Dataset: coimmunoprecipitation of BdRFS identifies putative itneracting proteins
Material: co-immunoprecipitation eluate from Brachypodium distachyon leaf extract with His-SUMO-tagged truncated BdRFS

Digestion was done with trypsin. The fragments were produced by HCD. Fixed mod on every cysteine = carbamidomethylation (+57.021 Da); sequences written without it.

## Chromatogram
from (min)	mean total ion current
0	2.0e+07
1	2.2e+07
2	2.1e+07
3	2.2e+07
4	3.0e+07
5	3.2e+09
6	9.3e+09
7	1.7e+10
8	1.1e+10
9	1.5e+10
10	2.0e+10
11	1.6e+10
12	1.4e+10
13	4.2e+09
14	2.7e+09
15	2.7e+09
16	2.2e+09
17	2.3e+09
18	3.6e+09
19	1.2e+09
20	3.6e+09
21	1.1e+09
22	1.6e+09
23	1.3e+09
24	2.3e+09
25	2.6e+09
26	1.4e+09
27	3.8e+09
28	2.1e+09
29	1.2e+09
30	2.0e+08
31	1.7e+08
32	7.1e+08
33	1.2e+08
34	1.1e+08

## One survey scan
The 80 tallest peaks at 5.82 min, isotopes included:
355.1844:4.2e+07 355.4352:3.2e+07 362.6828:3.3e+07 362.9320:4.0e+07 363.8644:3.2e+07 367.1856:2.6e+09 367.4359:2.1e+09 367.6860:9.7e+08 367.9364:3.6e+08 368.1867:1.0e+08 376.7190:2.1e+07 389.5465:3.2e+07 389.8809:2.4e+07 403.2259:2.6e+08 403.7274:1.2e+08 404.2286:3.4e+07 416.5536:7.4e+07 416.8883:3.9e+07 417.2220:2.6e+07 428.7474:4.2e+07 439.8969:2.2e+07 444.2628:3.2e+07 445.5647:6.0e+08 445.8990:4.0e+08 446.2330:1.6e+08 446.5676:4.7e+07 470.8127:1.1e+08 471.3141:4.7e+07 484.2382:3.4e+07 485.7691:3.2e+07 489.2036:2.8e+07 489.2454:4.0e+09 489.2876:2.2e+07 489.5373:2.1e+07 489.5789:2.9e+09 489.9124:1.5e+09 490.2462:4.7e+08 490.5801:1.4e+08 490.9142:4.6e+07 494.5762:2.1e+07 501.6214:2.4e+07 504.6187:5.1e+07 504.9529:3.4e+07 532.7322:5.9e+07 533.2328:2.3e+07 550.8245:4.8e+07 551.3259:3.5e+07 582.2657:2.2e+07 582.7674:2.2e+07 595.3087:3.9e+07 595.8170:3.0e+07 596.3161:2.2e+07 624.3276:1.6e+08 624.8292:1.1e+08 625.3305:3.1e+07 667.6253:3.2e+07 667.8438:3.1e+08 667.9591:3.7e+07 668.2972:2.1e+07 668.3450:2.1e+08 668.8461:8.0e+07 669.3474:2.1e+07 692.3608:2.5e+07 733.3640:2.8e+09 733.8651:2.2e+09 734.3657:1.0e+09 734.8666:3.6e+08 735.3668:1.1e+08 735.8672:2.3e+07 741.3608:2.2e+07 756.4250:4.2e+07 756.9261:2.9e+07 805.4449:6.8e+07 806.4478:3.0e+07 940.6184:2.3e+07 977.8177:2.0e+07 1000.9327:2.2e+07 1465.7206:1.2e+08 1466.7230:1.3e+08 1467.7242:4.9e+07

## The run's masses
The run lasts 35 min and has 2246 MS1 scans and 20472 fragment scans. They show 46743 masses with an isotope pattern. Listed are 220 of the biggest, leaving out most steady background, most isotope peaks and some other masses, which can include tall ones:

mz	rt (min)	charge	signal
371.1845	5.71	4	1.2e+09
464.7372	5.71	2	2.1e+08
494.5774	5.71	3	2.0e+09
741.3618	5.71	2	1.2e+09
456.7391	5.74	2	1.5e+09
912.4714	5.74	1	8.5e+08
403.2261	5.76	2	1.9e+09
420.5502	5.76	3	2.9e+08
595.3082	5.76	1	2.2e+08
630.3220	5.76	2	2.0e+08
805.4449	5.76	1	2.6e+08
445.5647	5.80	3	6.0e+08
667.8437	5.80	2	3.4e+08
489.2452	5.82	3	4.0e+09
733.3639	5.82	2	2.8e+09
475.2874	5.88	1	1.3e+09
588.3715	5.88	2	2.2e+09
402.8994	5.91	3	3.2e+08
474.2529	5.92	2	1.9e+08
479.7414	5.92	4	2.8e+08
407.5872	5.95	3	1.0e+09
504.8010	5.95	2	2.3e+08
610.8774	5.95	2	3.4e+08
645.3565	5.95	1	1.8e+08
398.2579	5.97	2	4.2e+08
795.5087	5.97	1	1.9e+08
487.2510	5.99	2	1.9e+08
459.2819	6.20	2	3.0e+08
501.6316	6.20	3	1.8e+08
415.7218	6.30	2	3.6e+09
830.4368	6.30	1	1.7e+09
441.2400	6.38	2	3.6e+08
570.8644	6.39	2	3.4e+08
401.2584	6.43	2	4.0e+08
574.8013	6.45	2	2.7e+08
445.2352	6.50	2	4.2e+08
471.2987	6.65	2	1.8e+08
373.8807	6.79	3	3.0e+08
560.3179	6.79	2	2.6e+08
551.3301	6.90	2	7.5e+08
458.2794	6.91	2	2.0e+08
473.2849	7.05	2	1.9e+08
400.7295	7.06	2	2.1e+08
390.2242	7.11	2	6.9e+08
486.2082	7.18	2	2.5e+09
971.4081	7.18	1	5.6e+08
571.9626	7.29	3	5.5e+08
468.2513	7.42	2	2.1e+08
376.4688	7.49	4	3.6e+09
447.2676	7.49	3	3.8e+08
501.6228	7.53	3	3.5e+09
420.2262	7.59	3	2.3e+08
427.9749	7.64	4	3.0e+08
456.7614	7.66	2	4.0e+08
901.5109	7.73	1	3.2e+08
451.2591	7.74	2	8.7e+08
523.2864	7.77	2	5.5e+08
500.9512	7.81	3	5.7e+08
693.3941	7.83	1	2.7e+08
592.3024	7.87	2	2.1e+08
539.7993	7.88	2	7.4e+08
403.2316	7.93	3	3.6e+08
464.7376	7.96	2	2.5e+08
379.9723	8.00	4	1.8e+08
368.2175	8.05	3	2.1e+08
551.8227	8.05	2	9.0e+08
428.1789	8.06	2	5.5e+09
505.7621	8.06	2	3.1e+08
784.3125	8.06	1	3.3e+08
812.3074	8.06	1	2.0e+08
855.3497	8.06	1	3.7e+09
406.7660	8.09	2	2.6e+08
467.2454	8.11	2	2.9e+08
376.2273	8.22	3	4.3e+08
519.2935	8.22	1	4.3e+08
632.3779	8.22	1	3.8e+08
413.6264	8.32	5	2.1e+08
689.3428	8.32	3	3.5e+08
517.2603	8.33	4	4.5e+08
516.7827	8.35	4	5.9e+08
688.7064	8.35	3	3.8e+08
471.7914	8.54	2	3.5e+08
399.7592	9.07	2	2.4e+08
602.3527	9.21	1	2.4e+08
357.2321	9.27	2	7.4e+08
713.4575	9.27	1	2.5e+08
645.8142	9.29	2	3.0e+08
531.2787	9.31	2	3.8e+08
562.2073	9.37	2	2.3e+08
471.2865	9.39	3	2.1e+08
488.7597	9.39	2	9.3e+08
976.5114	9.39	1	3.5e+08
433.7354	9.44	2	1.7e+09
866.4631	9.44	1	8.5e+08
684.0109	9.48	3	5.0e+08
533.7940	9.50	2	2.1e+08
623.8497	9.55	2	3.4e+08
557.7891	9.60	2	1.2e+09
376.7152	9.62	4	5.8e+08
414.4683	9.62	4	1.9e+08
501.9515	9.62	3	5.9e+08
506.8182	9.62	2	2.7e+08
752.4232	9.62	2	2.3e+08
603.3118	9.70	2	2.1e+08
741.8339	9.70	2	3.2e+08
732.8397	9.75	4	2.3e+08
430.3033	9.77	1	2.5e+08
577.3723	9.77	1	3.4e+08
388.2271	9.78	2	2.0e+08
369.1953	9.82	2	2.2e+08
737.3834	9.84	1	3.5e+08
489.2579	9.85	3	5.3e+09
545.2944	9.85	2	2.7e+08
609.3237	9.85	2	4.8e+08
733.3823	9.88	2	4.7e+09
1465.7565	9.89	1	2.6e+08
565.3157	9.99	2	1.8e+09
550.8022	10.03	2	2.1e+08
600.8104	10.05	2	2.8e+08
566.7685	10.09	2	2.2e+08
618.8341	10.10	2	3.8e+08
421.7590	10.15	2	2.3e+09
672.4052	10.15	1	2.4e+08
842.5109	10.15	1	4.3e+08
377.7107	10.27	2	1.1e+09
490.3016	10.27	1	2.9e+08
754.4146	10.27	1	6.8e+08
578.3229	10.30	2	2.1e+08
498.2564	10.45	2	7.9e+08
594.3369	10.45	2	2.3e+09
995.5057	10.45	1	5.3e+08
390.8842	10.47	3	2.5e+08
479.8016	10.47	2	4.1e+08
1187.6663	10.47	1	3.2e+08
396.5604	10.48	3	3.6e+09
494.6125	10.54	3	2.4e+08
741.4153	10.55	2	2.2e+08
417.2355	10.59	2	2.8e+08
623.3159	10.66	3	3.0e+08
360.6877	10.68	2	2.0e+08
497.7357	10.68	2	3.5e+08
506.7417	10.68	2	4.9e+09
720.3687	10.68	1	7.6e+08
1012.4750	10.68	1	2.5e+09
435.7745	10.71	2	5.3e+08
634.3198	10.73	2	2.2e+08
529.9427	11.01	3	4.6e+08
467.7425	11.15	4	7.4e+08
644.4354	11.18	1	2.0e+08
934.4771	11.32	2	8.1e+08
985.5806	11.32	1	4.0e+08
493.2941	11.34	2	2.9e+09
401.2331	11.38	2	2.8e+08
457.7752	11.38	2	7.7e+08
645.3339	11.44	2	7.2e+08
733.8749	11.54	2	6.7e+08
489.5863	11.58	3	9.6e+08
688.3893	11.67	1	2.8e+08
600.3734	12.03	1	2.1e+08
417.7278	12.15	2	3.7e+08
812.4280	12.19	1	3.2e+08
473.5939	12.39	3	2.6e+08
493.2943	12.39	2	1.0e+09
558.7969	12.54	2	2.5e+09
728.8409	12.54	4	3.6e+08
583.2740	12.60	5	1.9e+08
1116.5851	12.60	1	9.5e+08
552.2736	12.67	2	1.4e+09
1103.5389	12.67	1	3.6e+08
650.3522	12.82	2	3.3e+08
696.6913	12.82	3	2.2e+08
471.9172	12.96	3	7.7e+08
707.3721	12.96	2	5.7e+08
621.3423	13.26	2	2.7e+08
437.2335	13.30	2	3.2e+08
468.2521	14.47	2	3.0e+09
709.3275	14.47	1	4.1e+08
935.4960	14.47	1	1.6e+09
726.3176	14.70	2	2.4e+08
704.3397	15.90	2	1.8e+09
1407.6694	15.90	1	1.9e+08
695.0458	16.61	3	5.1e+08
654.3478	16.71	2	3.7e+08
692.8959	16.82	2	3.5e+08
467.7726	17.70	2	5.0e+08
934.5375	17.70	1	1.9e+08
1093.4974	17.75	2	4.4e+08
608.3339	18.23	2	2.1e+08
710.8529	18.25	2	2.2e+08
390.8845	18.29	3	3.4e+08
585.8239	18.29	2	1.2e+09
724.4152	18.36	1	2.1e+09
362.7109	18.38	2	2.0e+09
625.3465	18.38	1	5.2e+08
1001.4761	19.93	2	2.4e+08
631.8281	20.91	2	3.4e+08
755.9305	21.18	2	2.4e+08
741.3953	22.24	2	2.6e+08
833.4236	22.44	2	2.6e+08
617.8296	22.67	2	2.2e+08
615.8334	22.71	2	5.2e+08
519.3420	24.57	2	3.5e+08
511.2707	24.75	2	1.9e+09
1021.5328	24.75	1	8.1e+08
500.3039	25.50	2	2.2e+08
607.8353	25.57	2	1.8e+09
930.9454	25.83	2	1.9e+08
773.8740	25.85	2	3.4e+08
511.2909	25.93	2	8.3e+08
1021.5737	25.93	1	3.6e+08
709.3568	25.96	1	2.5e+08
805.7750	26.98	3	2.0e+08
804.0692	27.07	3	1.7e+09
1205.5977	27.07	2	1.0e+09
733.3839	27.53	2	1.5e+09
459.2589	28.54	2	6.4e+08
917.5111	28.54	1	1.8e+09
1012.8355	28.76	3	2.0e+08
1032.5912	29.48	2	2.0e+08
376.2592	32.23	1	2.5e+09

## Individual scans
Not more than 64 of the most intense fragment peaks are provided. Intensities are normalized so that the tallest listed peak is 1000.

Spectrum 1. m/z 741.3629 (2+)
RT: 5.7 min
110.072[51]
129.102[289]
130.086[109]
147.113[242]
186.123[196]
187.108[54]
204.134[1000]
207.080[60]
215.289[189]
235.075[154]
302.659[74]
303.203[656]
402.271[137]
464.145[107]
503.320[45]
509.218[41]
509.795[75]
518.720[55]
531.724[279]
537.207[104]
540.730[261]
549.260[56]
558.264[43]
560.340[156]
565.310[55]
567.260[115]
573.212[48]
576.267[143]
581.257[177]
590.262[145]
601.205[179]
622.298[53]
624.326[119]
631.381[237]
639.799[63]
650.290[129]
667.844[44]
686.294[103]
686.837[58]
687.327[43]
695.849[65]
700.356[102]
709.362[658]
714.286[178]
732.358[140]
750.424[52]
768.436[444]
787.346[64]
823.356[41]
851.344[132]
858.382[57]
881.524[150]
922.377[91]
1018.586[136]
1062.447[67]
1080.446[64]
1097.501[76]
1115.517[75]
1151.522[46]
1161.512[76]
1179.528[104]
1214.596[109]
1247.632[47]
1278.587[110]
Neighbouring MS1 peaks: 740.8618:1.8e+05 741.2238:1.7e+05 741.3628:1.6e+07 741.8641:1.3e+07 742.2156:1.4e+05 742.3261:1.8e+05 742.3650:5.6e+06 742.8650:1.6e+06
Ranking:
  M[+15.9949]SGGDHIHAGTVVGK, 99%
Protein: Ribulose bisphosphate carboxylase large chain (rbcL, B3TN59)
Matched peaks: 204.134 is y(2) | 709.362 is precursor-CH4SO++ | 303.203 is y(3) | 768.436 is y(8) | 129.102 is y(1)-H2O | 531.724 is b(11)-H2O++ | 540.730 is b(11)++ | 147.113 is y(1) | 631.381 is y(7) | 186.123 is y(2)-H2O | 601.205 is b(6) | 714.286 is b(7) | 581.257 is b(12)-H2O++ | 560.340 is y(6) | 235.075 is b(2) | 881.524 is y(9) | 590.262 is b(12)++ | 732.358 is precursor-H2O++ | 402.271 is y(4) | 1018.586 is y(10) | 851.344 is b(8) | 650.290 is b(7)-CH4SO | 624.326 is y(13)++ | 1278.587 is b(13) | 130.086 is y(1)-NH3 | 1214.596 is b(13)-CH4SO | 464.145 is b(5) | 1179.528 is b(12) | 537.207 is b(6)-CH4SO | 686.294 is a(7) | 922.377 is b(9) | 1161.512 is b(12)-H2O | 509.795 is y(10)++ | 1115.517 is b(12)-CH4SO | 1062.447 is b(11)-H2O | 787.346 is b(8)-CH4SO | 1080.446 is b(11) | 639.799 is b(13)++ | 207.080 is a(2) | 858.382 is b(9)-CH4SO | 187.108 is y(2)-NH3 | 750.424 is y(8)-H2O | 110.072 is imm. H | 573.212 is a(6) | 1151.522 is a(12) | 503.320 is y(5) | 667.844 is y(14)++ | 823.356 is a(8)

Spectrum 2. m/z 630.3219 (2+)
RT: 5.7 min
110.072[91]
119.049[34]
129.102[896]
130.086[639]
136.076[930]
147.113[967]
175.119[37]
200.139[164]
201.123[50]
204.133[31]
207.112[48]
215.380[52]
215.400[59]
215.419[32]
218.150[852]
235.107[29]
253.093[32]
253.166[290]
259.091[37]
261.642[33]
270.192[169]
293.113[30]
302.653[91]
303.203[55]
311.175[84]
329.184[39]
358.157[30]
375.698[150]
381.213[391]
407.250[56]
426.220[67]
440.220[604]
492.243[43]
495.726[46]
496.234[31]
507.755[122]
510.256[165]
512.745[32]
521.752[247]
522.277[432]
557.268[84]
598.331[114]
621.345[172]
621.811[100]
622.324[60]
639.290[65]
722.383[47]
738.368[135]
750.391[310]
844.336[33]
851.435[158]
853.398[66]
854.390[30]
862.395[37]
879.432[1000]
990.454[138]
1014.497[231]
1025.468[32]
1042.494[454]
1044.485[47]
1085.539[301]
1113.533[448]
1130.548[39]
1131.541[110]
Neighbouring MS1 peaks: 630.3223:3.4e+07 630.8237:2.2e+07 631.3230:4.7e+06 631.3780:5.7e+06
Ranking:
  LRHDVEEYAK, 99%
Protein: Serine hydroxymethyltransferase (LOC100843106, I1GNI8)
Matched peaks: 879.432 is b(7) | 147.113 is y(1) | 136.076 is imm. Y | 129.102 is y(1)-H2O | 218.150 is y(2) | 130.086 is y(1)-NH3 | 440.220 is b(7)++ | 1042.494 is b(8) | 1113.533 is b(9) | 522.277 is b(4) | 381.213 is y(3) | 750.391 is b(6) | 1085.539 is a(9) | 253.166 is b(2)-NH3 | 521.752 is b(8)++ | 1014.497 is a(8) | 621.345 is b(5) | 270.192 is b(2) | 510.256 is y(4) | 200.139 is y(2)-H2O | 851.435 is a(7) | 375.698 is b(6)++ | 990.454 is y(8) | 738.368 is y(6) | 621.811 is precursor-NH3++ | 110.072 is imm. H | 557.268 is b(9)++ | 311.175 is b(5)++ | 853.398 is y(7) | 407.250 is b(3) | 201.123 is y(2)-NH3 | 207.112 is internal YA-CO | 495.726 is y(8)++ | 492.243 is y(4)-H2O | 259.091 is internal EE | 862.395 is b(7)-NH3 | 253.093 is internal HD | 512.745 is b(8)-H2O++ | 1025.468 is b(8)-NH3 | 293.113 is internal EY | 235.107 is internal YA

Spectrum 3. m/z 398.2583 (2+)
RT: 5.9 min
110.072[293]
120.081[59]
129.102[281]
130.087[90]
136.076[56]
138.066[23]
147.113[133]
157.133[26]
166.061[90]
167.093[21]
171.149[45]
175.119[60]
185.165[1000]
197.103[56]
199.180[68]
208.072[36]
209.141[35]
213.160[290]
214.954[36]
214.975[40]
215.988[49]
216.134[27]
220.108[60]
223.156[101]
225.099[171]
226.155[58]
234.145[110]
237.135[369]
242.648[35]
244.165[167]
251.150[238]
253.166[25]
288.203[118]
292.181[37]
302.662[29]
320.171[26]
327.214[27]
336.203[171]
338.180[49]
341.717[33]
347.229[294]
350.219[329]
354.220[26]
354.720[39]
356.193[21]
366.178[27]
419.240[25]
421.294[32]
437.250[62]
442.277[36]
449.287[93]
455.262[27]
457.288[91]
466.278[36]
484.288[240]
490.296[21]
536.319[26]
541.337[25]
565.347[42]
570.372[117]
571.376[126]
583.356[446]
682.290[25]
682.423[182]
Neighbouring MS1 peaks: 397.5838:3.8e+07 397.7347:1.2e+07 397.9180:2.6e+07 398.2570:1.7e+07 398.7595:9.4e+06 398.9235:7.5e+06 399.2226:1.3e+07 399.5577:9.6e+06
Ranking:
  LVVHLSK, 99%
Protein: Ribulose bisphosphate carboxylase/oxygenase activase, chloroplastic (LOC100836073, I1IJ15)
Matched peaks: 185.165 is a(2) | 583.356 is y(5) | 237.135 is internal VH | 350.219 is internal VHL | 347.229 is y(3) | 110.072 is imm. H | 213.160 is b(2) | 129.102 is y(1)-H2O | 484.288 is y(4) | 251.150 is internal HL | 682.423 is y(6) | 336.203 is internal VVH | 147.113 is y(1) | 234.145 is y(2) | 223.156 is internal HL-CO | 449.287 is b(4) | 130.087 is y(1)-NH3 | 437.250 is internal VHLS | 338.180 is internal HLS | 565.347 is y(5)-H2O | 292.181 is y(5)++ | 466.278 is y(4)-H2O | 209.141 is internal VH-CO | 242.648 is y(4)++ | 341.717 is y(6)++ | 421.294 is a(4) | 216.134 is y(2)-H2O | 320.171 is internal HLS-H2O

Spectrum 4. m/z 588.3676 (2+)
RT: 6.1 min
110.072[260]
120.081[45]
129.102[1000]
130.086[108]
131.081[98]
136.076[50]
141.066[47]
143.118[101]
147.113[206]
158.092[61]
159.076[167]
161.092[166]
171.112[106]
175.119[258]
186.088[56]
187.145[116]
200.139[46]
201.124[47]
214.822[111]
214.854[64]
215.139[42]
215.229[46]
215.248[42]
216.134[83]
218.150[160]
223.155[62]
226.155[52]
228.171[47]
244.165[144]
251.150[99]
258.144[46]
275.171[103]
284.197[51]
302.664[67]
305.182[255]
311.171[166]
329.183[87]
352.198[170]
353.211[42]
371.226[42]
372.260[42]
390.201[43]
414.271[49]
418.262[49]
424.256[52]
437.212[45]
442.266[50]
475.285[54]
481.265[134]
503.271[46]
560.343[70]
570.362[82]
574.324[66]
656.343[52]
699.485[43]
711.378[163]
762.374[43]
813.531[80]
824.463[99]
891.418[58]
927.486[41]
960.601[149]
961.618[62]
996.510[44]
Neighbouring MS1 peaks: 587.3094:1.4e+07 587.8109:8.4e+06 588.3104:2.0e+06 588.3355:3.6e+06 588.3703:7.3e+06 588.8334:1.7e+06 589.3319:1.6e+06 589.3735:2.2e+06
Ranking:
  SKFNAVILKR, 90%
Protein: Large ribosomal subunit protein uL15/eL18 domain-containing protein (LOC100840309, I1HLM5)
Matched peaks: 175.119 is y(1) | 960.601 is y(8) | 216.134 is b(2) | 813.531 is y(7) | 158.092 is y(1)-NH3 | 120.081 is imm. F | 699.485 is y(6)
Likely co-fragmented peptide: TLHLHALDGAK, 2+, precursor 588.33. Ions: 147.113 is y(1) | 215.139 is b(2) | 218.150 is y(2) | 275.171 is y(3) | 352.198 is b(3) | 390.201 is y(4) | 574.324 is y(6) | 711.378 is y(7) | 824.463 is y(8)

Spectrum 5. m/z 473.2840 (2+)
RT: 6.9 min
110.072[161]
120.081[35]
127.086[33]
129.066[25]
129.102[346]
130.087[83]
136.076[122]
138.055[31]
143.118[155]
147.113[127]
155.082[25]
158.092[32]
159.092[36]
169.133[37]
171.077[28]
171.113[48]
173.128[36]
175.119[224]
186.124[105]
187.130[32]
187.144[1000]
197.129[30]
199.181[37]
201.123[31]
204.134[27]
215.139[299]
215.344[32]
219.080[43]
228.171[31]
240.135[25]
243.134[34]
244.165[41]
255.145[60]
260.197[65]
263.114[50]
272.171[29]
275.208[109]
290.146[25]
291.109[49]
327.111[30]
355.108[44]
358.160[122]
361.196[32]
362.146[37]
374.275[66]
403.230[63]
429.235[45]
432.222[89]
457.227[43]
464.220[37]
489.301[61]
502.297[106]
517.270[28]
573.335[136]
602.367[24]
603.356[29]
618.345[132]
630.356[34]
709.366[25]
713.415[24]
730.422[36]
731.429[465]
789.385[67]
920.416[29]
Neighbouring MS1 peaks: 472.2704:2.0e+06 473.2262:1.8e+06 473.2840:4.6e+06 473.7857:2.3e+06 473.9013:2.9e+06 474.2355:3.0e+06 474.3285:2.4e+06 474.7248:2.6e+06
Ranking:
  TLLEDVKK, 99%
Protein: Aminotransferase class V domain-containing protein (BRADI_3g39750v3, A0A0Q3FGU5)
Matched peaks: 187.144 is a(2) | 731.429 is y(6) | 129.102 is y(1)-H2O | 215.139 is b(2) | 618.345 is y(5) | 147.113 is y(1) | 358.160 is internal LED | 275.208 is y(2) | 130.087 is y(1)-NH3 | 374.275 is y(3) | 489.301 is y(4) | 457.227 is internal LEDV | 243.134 is internal LE | 228.171 is internal VK | 197.129 is b(2)-H2O | 713.415 is y(6)-H2O

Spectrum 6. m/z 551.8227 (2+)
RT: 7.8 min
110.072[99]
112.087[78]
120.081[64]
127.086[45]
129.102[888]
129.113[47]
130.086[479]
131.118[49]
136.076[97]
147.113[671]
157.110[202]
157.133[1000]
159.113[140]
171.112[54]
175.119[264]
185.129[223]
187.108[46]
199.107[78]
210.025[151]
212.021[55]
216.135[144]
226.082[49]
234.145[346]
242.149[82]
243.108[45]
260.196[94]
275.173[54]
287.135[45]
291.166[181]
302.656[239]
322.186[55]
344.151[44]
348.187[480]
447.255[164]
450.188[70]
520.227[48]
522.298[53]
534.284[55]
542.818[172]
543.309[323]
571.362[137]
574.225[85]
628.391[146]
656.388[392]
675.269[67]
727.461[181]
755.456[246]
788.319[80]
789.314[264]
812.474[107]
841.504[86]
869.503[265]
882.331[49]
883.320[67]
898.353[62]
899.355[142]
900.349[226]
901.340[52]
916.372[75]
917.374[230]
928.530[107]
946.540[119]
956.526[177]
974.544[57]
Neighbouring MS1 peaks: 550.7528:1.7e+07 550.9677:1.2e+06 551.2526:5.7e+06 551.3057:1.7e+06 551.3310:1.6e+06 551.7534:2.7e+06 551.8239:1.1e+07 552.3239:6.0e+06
Ranking:
  RPFAAIVGGSK, 99%
Protein: Phosphoglycerate kinase (LOC100831948, I1HI26)
Matched peaks: 157.133 is internal AI-CO | 129.102 is y(1)-H2O | 147.113 is y(1) | 348.187 is y(4) | 130.086 is y(1)-NH3 | 656.388 is b(6) | 234.145 is y(2) | 543.309 is b(5) | 869.503 is b(9) | 755.456 is b(7) | 185.129 is internal AI | 291.166 is y(3) | 727.461 is a(7) | 956.526 is b(10) | 542.818 is precursor-H2O++ | 447.255 is y(5) | 628.391 is a(6) | 216.135 is y(2)-H2O | 946.540 is y(10) | 812.474 is b(8) | 928.530 is y(10)-H2O | 841.504 is a(9) | 112.087 is imm. R-NH3 | 120.081 is imm. F | 129.113 is a(1)

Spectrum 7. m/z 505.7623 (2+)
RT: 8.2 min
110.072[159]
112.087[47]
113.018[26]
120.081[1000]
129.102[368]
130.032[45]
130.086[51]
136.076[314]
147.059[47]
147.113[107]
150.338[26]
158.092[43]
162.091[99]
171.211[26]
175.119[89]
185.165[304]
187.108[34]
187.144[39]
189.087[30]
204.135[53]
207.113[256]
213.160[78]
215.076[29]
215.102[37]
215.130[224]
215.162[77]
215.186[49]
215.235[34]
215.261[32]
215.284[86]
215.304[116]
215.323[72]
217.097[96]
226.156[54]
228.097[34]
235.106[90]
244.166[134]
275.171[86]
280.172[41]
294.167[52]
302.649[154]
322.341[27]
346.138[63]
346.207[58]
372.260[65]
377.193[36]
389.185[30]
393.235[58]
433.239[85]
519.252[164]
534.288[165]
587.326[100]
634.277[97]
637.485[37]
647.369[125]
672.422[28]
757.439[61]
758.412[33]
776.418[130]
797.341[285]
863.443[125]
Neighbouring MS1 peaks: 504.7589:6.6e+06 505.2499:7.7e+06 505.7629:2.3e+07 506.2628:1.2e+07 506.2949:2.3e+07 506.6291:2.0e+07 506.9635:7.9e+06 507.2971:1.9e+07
Ranking:
  FSELTSAGAK, 99%
Protein: NAD-dependent epimerase/dehydratase domain-containing protein (LOC100829026, I1H2M6)
Matched peaks: 120.081 is imm. F | 129.102 is y(1)-H2O | 207.113 is a(2) | 534.288 is y(6) | 776.418 is y(8) | 863.443 is y(9) | 647.369 is y(7) | 147.113 is y(1) | 217.097 is b(2)-H2O | 235.106 is b(2) | 275.171 is y(3) | 433.239 is y(5) | 346.138 is b(3)-H2O | 346.207 is y(4) | 130.086 is y(1)-NH3 | 758.412 is y(8)-H2O

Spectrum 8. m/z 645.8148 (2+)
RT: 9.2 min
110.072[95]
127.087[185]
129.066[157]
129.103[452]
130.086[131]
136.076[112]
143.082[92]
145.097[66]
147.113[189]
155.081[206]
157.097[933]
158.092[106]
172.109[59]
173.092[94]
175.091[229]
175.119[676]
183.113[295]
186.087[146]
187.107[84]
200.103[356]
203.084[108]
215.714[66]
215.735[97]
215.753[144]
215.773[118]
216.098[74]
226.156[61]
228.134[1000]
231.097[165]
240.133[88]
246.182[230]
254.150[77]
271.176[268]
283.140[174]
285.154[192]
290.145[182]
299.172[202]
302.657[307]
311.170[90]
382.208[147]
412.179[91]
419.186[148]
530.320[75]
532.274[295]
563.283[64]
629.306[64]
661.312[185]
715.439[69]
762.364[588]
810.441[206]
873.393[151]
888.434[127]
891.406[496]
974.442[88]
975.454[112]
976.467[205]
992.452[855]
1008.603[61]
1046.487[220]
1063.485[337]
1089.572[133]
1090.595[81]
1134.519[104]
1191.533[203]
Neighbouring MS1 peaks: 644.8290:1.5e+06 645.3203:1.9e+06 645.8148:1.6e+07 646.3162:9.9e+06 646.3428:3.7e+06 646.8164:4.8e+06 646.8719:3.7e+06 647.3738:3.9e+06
Ranking:
  VGAATETELEDR, 99%
Protein: RuBisCO large subunit-binding protein subunit alpha, chloroplastic (LOC100846575, I1IW31)
Matched peaks: 228.134 is b(3) | 157.097 is b(2) | 992.452 is y(8) | 175.119 is y(1) | 762.364 is y(6) | 891.406 is y(7) | 129.103 is a(2) | 200.103 is internal GAA | 1063.485 is y(9) | 532.274 is y(4) | 271.176 is a(4) | 155.081 is internal AT-H2O | 1191.533 is y(11) | 299.172 is b(4) | 661.312 is y(5) | 290.145 is y(2) | 231.097 is internal TE | 129.066 is internal GA | 873.393 is y(7)-H2O | 419.186 is y(3) | 382.208 is b(5)-H2O | 158.092 is y(1)-NH3 | 1134.519 is y(10) | 173.092 is internal AT | 143.082 is internal AA | 974.442 is y(8)-H2O | 145.097 is internal AT-CO

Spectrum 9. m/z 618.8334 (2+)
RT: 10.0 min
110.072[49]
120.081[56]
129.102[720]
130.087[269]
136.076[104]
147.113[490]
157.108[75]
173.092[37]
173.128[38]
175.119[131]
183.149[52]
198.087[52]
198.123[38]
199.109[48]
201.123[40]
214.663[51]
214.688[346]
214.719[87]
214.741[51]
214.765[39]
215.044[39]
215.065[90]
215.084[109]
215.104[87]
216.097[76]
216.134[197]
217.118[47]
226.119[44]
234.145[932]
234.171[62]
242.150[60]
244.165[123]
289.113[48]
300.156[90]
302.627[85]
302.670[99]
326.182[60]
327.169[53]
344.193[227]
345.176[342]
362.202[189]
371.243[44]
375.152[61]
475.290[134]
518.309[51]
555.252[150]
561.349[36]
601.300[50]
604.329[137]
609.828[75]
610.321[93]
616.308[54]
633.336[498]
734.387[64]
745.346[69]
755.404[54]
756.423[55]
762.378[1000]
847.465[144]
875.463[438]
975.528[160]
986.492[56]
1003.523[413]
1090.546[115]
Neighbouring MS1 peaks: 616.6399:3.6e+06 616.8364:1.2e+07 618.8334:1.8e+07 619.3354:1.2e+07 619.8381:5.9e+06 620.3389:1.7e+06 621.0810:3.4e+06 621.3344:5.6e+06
Ranking:
  RLTFDEIQSK, 99%
Protein: 33 kDa subunit of oxygen evolving system of photosystem II (LOC100827507, I1H3F3)
Matched peaks: 762.378 is b(6) | 234.145 is y(2) | 129.102 is y(1)-H2O | 633.336 is b(5) | 147.113 is y(1) | 875.463 is b(7) | 1003.523 is b(8) | 345.176 is y(3)-NH3 | 130.087 is y(1)-NH3 | 344.193 is y(3)-H2O | 216.134 is y(2)-H2O | 362.202 is y(3) | 975.528 is a(8) | 847.465 is a(7) | 604.329 is y(5) | 475.290 is y(4) | 1090.546 is b(9) | 302.670 is y(5)++ | 610.321 is precursor-NH3++ | 216.097 is internal QS | 609.828 is precursor-H2O++ | 745.346 is b(6)-NH3 | 734.387 is a(6) | 242.150 is internal IQ | 986.492 is b(8)-NH3 | 120.081 is imm. F | 616.308 is b(5)-NH3 | 198.087 is internal QS-H2O | 518.309 is b(4) | 217.118 is y(2)-NH3 | 371.243 is b(3)

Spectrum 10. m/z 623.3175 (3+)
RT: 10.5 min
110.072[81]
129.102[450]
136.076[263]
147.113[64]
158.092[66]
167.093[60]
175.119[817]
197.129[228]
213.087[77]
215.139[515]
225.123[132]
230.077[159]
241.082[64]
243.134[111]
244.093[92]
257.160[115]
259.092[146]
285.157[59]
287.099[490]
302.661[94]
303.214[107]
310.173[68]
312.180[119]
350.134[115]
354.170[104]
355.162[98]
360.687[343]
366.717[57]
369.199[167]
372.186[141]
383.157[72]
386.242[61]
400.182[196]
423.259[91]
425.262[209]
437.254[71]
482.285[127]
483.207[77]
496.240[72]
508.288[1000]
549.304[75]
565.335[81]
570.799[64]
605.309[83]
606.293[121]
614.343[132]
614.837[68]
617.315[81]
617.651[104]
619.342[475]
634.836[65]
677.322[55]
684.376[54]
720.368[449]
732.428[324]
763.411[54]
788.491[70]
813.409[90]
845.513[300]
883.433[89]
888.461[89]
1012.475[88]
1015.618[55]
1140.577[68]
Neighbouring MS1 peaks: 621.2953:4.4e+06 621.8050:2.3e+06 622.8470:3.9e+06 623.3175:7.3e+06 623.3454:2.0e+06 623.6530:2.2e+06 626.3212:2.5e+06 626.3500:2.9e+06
Ranking:
  ELEEVKKEYPDAYVR, 99%
Protein: Ribulose bisphosphate carboxylase small subunit, chloroplastic (LOC100840557, I1IIT7)
Matched peaks: 508.288 is y(4) | 175.119 is y(1) | 215.139 is a(2) | 720.368 is y(6) | 360.687 is y(6)++ | 136.076 is imm. Y | 259.092 is internal EE | 225.123 is b(2)-H2O | 606.293 is y(5)-NH3 | 257.160 is y(2)-NH3 | 350.134 is internal DAY | 243.134 is b(2) | 354.170 is b(3)-H2O | 617.651 is precursor-NH3+++ | 813.409 is y(13)++ | 883.433 is y(7) | 1012.475 is y(8) | 605.309 is y(5)-H2O | 617.315 is precursor-H2O+++ | 483.207 is b(4)-H2O | 213.087 is internal PD | 549.304 is internal KKEY | 437.254 is y(3) | 1140.577 is y(9) | 158.092 is y(1)-NH3 | 634.836 is y(10)++ | 241.082 is internal EE-H2O | 386.242 is internal KKE | 684.376 is y(11)++

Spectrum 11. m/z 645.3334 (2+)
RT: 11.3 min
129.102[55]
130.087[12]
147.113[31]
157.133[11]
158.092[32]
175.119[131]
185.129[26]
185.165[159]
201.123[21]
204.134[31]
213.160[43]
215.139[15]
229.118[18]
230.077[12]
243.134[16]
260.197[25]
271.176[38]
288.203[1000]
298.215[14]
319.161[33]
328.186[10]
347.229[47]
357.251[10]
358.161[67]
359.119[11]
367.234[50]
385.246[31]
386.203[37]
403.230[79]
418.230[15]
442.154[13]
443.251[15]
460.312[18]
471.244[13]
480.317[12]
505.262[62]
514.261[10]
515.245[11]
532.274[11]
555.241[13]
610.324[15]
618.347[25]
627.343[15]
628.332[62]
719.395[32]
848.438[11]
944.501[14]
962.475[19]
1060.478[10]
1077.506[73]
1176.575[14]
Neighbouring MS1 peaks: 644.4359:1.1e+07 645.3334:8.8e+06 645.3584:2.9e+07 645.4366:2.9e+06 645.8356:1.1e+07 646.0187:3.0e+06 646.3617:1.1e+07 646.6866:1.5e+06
Ranking:
  IVDNETISVDGK, 99%
Protein: Glyceraldehyde-3-phosphate dehydrogenase (LOC100829538, A0A0Q3LKL4)
Matched peaks: 185.165 is a(2) | 1077.506 is y(10) | 505.262 is y(5) | 129.102 is y(1)-H2O | 213.160 is b(2) | 319.161 is y(3) | 719.395 is y(7) | 204.134 is y(2) | 147.113 is y(1) | 618.347 is y(6) | 962.475 is y(9) | 418.230 is y(4) | 1176.575 is y(11) | 130.087 is y(1)-NH3 | 359.119 is internal DNE | 848.438 is y(8) | 328.186 is b(3) | 1060.478 is y(10)-NH3

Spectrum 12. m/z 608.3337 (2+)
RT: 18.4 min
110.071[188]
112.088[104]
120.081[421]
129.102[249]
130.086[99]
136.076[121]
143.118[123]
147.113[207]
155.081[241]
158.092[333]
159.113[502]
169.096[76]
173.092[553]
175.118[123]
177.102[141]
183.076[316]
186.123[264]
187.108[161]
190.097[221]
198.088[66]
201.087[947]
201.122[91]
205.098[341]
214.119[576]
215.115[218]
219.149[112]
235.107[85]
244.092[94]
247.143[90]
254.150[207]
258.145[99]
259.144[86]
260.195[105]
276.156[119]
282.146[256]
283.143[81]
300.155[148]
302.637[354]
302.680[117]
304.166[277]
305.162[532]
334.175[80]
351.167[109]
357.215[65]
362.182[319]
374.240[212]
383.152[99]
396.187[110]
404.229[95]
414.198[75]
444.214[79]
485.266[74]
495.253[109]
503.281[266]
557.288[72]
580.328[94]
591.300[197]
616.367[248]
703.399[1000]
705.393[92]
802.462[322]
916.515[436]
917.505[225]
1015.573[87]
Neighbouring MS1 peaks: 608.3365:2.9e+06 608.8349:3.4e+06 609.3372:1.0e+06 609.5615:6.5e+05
Ranking:
  EAVNVSLENLK, 99%
Protein: Carbonic anhydrase (LOC100834303, A0A0Q3ISW1)
Matched peaks: 703.399 is y(6) | 201.087 is b(2) | 214.119 is internal VN | 173.092 is a(2) | 159.113 is internal VS-CO | 916.515 is y(8) | 802.462 is y(7) | 183.076 is b(2)-H2O | 503.281 is y(4) | 186.123 is internal VN-CO | 282.146 is b(3)-H2O | 129.102 is y(1)-H2O | 616.367 is y(5) | 374.240 is y(3) | 147.113 is y(1) | 187.108 is internal VS | 300.155 is b(3) | 396.187 is b(4)-H2O | 495.253 is b(5)-H2O | 260.195 is y(2) | 130.086 is y(1)-NH3 | 244.092 is internal EN | 201.122 is internal SL | 1015.573 is y(9) | 169.096 is internal VS-H2O | 414.198 is b(4) | 485.266 is y(4)-H2O | 357.215 is y(3)-NH3

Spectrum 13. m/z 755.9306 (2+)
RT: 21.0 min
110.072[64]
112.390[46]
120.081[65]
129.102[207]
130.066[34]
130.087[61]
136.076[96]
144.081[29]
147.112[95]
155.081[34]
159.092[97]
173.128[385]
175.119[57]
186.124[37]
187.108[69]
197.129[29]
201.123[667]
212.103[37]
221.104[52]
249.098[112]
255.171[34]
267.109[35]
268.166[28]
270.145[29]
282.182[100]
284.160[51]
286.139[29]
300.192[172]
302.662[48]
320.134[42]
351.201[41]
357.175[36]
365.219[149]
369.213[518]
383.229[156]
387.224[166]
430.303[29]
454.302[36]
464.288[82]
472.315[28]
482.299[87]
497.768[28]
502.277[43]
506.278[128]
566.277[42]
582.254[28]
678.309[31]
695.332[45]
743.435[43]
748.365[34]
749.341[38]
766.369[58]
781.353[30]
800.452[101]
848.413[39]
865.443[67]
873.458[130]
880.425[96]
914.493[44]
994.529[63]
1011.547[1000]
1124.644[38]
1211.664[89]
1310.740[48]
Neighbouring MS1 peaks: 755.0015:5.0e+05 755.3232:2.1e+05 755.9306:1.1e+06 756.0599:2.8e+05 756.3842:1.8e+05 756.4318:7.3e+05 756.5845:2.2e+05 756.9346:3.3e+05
Ranking:
  TVVSIPNGPSELAVK, 99%
Protein: Fructose-bisphosphate aldolase (LOC100836194, I1IN47)
Matched peaks: 1011.547 is y(10) | 201.123 is b(2) | 369.213 is b(4)-H2O | 173.128 is a(2) | 129.102 is y(1)-H2O | 300.192 is b(3) | 387.224 is b(4) | 506.278 is y(10)++ | 800.452 is y(8) | 282.182 is b(3)-H2O | 147.112 is y(1) | 1211.664 is y(12) | 482.299 is b(5)-H2O | 187.108 is internal VS | 994.529 is y(10)-NH3 | 130.087 is y(1)-NH3 | 1310.740 is y(13) | 914.493 is y(9) | 743.435 is y(7) | 212.103 is internal PN | 155.081 is internal GP | 430.303 is y(4) | 497.768 is y(10)-NH3++ | 582.254 is internal PNGPSE

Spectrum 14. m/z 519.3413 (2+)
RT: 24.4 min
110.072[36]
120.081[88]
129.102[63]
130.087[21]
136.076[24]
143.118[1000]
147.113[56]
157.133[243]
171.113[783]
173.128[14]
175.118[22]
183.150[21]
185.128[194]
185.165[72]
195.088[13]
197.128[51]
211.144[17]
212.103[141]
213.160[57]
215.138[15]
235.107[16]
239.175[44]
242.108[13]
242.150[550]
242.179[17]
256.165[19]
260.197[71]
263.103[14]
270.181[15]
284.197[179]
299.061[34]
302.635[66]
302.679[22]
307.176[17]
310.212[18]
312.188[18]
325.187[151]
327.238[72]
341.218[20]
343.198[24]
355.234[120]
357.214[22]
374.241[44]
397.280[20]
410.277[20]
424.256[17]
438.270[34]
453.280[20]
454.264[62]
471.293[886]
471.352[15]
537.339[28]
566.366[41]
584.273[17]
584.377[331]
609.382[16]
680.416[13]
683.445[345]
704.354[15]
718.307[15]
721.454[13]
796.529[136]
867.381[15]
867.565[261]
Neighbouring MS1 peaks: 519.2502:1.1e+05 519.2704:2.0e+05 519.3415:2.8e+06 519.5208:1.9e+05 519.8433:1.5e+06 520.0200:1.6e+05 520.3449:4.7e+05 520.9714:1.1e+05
Ranking:
  AVALVLPNLK, 99%
Protein: Glyceraldehyde-3-phosphate dehydrogenase (LOC100846055, A0A0Q3GPX9)
Matched peaks: 143.118 is a(2) | 471.293 is y(4) | 171.113 is b(2) | 242.150 is b(3) | 683.445 is y(6) | 584.377 is y(5) | 867.565 is y(8) | 157.133 is internal AL-CO | 185.128 is internal AL | 284.197 is internal VAL | 325.187 is internal LPN | 212.103 is internal PN | 796.529 is y(7) | 355.234 is b(4) | 185.165 is internal LV-CO | 327.238 is a(4) | 260.197 is y(2) | 129.102 is y(1)-H2O | 454.264 is y(4)-NH3 | 213.160 is internal LV | 147.113 is y(1) | 374.241 is y(3) | 438.270 is internal LPNL | 357.214 is y(3)-NH3 | 130.087 is y(1)-NH3 | 183.150 is internal LP-CO | 453.280 is y(4)-H2O | 397.280 is internal ALVL | 310.212 is internal VLP | 211.144 is internal LP | 424.256 is internal VLPN

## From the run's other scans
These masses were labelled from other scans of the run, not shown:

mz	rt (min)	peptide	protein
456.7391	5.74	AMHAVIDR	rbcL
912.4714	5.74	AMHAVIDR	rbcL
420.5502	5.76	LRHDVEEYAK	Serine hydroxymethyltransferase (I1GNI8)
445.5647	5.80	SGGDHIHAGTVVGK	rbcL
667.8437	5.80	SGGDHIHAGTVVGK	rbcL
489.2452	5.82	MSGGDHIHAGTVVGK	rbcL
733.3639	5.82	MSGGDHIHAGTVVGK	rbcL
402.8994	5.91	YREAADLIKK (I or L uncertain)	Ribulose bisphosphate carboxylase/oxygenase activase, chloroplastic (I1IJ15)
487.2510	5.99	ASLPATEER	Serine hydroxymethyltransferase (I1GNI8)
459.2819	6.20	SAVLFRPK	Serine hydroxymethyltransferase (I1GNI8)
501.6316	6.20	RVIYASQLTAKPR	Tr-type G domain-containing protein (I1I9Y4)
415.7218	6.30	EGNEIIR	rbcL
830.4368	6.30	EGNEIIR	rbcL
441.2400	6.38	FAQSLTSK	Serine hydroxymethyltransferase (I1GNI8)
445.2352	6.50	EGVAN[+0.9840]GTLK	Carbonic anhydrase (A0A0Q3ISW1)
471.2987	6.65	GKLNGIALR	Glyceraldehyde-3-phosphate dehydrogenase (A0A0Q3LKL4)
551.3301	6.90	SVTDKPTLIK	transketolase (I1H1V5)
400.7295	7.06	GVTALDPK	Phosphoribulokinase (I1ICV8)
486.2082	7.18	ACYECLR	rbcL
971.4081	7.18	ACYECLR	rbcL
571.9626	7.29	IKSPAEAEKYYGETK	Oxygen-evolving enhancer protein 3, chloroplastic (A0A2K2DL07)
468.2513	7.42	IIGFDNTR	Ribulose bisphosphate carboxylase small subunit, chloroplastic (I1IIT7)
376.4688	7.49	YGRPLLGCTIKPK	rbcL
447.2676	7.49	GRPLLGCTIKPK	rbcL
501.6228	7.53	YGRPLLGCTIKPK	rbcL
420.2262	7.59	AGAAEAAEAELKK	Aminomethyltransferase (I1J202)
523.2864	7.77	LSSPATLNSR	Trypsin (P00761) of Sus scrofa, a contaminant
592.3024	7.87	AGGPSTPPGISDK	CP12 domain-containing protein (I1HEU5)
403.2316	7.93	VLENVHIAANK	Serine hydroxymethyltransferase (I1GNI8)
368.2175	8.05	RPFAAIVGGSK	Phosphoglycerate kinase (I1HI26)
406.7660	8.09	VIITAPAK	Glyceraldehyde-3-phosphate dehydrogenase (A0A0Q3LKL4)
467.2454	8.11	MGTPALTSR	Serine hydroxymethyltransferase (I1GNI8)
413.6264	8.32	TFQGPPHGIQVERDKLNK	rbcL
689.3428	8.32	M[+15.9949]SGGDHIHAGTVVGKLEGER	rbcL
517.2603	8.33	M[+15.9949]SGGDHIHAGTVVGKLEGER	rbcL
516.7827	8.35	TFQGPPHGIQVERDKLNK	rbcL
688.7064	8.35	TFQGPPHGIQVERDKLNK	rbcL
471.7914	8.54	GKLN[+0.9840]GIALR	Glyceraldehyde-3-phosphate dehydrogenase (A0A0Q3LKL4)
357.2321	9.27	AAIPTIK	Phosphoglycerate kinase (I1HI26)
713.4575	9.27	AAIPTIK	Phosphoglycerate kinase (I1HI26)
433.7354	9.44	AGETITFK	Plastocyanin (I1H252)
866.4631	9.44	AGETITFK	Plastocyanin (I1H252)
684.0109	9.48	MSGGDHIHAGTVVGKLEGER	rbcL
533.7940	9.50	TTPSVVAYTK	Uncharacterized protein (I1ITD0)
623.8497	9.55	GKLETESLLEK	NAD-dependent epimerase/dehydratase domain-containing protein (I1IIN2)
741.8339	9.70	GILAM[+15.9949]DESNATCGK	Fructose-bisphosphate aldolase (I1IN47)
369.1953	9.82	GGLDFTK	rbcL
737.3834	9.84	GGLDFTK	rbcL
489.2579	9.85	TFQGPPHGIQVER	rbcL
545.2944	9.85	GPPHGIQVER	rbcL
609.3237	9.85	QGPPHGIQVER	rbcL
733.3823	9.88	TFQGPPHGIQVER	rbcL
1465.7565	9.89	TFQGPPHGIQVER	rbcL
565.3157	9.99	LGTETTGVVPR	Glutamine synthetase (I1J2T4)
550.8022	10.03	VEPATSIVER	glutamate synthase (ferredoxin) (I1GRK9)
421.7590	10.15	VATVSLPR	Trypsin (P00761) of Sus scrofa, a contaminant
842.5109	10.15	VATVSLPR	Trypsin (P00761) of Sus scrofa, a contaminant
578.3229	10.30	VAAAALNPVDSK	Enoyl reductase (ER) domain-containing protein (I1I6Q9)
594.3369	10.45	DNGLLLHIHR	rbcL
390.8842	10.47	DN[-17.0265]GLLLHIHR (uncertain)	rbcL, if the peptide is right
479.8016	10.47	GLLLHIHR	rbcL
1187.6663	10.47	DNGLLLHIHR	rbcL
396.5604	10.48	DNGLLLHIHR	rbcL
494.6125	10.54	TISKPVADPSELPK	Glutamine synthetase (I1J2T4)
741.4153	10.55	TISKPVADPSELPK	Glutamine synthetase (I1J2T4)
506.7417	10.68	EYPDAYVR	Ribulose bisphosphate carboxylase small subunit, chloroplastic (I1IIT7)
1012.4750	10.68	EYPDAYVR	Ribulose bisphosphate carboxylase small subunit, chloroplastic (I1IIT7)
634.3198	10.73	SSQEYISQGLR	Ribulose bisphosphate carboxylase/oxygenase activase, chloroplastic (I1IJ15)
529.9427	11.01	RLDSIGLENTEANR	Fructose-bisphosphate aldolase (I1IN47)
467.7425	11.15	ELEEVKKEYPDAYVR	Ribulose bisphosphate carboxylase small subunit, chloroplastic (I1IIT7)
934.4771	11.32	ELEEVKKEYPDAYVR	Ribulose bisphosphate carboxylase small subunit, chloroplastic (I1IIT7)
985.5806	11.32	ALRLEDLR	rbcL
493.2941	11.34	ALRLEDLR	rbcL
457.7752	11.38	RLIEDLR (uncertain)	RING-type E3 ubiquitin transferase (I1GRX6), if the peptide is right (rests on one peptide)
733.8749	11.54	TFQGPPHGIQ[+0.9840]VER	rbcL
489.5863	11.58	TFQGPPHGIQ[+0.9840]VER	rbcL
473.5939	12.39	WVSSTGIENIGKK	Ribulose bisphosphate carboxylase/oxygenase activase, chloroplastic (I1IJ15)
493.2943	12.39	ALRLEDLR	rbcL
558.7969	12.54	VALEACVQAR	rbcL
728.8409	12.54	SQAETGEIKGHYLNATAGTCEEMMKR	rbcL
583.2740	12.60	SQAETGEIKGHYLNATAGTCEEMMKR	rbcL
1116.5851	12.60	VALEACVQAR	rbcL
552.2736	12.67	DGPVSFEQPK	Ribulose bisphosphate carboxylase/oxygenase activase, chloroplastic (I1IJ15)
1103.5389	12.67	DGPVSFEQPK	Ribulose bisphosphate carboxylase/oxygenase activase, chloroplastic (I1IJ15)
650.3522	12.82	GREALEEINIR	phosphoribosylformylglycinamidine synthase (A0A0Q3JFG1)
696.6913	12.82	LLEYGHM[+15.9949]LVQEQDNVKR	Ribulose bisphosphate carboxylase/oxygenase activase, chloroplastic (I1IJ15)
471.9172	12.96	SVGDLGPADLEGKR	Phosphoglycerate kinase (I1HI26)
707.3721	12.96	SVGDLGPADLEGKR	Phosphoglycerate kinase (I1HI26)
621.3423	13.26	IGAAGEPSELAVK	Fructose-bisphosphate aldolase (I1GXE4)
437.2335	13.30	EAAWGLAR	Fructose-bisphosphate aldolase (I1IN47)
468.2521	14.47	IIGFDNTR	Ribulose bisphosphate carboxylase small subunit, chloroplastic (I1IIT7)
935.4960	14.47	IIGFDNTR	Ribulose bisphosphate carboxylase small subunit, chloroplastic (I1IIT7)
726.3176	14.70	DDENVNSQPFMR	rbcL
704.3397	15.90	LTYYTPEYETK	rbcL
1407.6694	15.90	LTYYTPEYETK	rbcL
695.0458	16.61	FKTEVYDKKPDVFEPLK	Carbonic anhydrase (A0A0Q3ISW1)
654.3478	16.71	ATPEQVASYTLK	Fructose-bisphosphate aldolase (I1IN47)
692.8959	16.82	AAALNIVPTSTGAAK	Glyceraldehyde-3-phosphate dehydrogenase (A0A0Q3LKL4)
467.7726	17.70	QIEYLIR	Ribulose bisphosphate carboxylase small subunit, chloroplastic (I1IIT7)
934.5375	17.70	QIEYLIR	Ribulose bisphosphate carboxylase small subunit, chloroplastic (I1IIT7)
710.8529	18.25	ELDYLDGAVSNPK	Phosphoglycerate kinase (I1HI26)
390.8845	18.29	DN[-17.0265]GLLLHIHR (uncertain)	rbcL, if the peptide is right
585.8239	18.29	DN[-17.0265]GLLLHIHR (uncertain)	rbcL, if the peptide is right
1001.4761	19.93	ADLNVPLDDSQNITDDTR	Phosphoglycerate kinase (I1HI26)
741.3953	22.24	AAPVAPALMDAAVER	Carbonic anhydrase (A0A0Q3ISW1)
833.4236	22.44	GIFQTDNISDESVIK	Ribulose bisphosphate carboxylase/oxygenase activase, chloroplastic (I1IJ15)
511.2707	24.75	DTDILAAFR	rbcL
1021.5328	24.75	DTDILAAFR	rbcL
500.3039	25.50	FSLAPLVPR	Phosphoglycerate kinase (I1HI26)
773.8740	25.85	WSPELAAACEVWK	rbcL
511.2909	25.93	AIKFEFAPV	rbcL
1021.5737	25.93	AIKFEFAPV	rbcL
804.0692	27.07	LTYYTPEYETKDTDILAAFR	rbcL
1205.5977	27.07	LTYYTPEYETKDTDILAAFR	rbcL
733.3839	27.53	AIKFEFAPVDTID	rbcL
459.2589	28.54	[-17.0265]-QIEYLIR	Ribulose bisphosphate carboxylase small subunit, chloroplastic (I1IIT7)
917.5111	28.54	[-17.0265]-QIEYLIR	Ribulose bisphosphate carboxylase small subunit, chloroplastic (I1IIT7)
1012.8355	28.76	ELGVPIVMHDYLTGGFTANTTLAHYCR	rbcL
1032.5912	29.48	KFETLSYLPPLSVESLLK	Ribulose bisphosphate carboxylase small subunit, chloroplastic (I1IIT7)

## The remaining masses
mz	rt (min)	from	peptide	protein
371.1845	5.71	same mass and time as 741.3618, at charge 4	M[+15.9949]SGGDHIHAGTVVGK	rbcL
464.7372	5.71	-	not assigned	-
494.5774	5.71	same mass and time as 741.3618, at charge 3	M[+15.9949]SGGDHIHAGTVVGK	rbcL
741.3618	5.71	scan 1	M[+15.9949]SGGDHIHAGTVVGK	rbcL
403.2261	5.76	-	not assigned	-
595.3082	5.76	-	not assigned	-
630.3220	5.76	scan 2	LRHDVEEYAK	Serine hydroxymethyltransferase (I1GNI8)
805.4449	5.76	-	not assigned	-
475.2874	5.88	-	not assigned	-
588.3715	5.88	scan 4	SKFNAVILKR	Large ribosomal subunit protein uL15/eL18 domain-containing protein (I1HLM5)
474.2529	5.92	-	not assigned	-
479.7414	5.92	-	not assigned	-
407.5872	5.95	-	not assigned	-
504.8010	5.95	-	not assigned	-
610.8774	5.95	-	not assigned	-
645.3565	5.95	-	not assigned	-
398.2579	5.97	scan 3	LVVHLSK	Ribulose bisphosphate carboxylase/oxygenase activase, chloroplastic (I1IJ15)
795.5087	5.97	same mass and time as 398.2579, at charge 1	LVVHLSK	Ribulose bisphosphate carboxylase/oxygenase activase, chloroplastic (I1IJ15)
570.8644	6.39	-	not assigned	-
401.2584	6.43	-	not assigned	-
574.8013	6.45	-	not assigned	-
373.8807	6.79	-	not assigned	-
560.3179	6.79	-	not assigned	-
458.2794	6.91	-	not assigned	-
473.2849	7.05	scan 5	TLLEDVKK	Aminotransferase class V domain-containing protein (A0A0Q3FGU5)
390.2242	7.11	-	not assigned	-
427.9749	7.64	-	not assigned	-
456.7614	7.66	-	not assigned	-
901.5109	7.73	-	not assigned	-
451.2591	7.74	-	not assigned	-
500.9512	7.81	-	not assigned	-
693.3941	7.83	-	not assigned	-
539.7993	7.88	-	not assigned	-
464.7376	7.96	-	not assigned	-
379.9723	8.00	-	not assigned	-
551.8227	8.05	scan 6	RPFAAIVGGSK	Phosphoglycerate kinase (I1HI26)
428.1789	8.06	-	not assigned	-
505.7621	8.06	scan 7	FSELTSAGAK	NAD-dependent epimerase/dehydratase domain-containing protein (I1H2M6)
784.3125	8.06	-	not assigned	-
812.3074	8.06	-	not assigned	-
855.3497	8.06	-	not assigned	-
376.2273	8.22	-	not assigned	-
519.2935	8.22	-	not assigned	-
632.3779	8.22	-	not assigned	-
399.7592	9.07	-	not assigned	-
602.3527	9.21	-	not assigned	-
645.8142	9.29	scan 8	VGAATETELEDR	RuBisCO large subunit-binding protein subunit alpha, chloroplastic (I1IW31)
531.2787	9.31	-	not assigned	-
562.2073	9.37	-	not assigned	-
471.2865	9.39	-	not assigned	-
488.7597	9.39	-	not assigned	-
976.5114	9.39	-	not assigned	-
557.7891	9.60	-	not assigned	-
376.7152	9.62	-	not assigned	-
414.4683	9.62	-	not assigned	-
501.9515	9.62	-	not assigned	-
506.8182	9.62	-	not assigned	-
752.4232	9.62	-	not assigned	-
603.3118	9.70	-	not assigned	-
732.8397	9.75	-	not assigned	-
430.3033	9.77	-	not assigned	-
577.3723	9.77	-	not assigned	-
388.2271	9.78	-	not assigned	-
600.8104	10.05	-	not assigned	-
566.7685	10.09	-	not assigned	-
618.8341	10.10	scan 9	RLTFDEIQSK	33 kDa subunit of oxygen evolving system of photosystem II (I1H3F3)
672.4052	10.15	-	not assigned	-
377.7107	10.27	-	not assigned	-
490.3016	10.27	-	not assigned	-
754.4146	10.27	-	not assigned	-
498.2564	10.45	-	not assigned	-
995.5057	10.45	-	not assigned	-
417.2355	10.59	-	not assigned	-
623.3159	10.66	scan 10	ELEEVKKEYPDAYVR	Ribulose bisphosphate carboxylase small subunit, chloroplastic (I1IIT7)
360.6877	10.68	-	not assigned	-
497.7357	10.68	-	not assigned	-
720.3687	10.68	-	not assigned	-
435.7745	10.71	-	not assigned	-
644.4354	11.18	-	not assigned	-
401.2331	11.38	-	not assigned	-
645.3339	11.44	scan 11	IVDNETISVDGK	Glyceraldehyde-3-phosphate dehydrogenase (A0A0Q3LKL4)
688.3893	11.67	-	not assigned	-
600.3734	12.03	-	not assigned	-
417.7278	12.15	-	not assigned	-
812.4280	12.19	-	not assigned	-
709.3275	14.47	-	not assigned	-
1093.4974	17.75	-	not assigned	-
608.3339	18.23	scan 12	EAVNVSLENLK	Carbonic anhydrase (A0A0Q3ISW1)
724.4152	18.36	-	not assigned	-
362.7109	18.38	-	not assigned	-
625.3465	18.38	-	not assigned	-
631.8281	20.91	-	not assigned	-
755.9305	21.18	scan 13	TVVSIPNGPSELAVK	Fructose-bisphosphate aldolase (I1IN47)
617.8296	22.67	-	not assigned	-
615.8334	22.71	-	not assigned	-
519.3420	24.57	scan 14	AVALVLPNLK	Glyceraldehyde-3-phosphate dehydrogenase (A0A0Q3GPX9)
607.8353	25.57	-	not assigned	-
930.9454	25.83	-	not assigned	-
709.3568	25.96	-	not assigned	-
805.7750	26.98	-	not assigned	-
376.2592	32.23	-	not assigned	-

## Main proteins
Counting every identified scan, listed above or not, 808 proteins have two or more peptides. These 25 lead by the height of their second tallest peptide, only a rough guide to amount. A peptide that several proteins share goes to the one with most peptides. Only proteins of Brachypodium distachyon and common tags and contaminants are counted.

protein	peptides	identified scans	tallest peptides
Ribulose bisphosphate carboxylase large chain (rbcL, B3TN59)	132	718	5.3e+09 4.0e+09 3.6e+09
Ribulose bisphosphate carboxylase small subunit, chloroplastic (LOC100840557, I1IIT7)	38	185	4.9e+09 3.0e+09 1.9e+09
Phosphoglycerate kinase (LOC100831948, I1HI26)	42	95	9.0e+08 7.7e+08 7.4e+08
transketolase (LOC100837200, I1H1V5)	40	113	8.2e+08 7.5e+08 1.4e+08
Fructose-bisphosphate aldolase (LOC100836194, I1IN47)	32	88	7.4e+08 5.5e+08 4.2e+08
Trypsin (P00761, Sus scrofa), a common contaminant	7	18	2.3e+09 5.5e+08 5.4e+07
Ribulose bisphosphate carboxylase/oxygenase activase, chloroplastic (LOC100836073, I1IJ15)	60	172	1.4e+09 5.3e+08 4.2e+08
Carbonic anhydrase (LOC100834303, A0A0Q3ISW1)	36	93	5.1e+08 4.2e+08 2.6e+08
Serine hydroxymethyltransferase (LOC100843106, I1GNI8)	32	70	3.6e+08 3.6e+08 3.0e+08
Glyceraldehyde-3-phosphate dehydrogenase (LOC100829538, A0A0Q3LKL4)	33	60	7.2e+08 3.5e+08 3.5e+08
Glutamine synthetase (LOC100842712, I1J2T4)	24	57	1.8e+09 2.4e+08 1.5e+08
Aminomethyltransferase (LOC100824957, I1J202)	30	54	2.3e+08 2.3e+08 1.3e+08
Phosphoribulokinase (LOC100837995, I1ICV8)	27	52	2.8e+08 2.1e+08 1.2e+08
Enoyl reductase (ER) domain-containing protein (LOC100825430, I1I6Q9)	17	29	2.3e+08 2.1e+08 1.2e+08
glutamate synthase (ferredoxin) (LOC100827937, I1GRK9)	70	124	2.1e+08 2.0e+08 1.4e+08
RuBisCO large subunit-binding protein subunit alpha, chloroplastic (LOC100846575, I1IW31)	25	34	3.0e+08 1.8e+08 1.4e+08
Oxygen-evolving enhancer protein 3, chloroplastic (BRADI_1g25430v3, A0A2K2DL07)	25	64	5.5e+08 1.6e+08 1.4e+08
(S)-2-hydroxy-acid oxidase (LOC100842068, I1GMI4)	33	73	3.1e+08 1.5e+08 1.3e+08
Fructose-bisphosphate aldolase (LOC100832935, I1GXE4)	25	52	2.7e+08 1.5e+08 1.4e+08
NAD-dependent epimerase/dehydratase domain-containing protein (LOC100821428, I1IIN2)	30	64	3.4e+08 1.3e+08 1.2e+08
NAD-dependent epimerase/dehydratase domain-containing protein (LOC100829026, I1H2M6)	16	31	3.1e+08 1.3e+08 1.2e+08
Triosephosphate isomerase (LOC100829343, I1IS83)	18	27	1.3e+08 1.3e+08 1.2e+08
Glycine cleavage system P protein (LOC100845191, I1HQW3)	35	90	1.3e+08 1.1e+08 9.6e+07
Glyceraldehyde-3-phosphate dehydrogenase (LOC100846055, A0A0Q3GPX9)	20	35	3.5e+08 1.1e+08 9.0e+07
Plastocyanin (LOC100827604, I1H252)	9	16	1.7e+09 1.1e+08 7.3e+06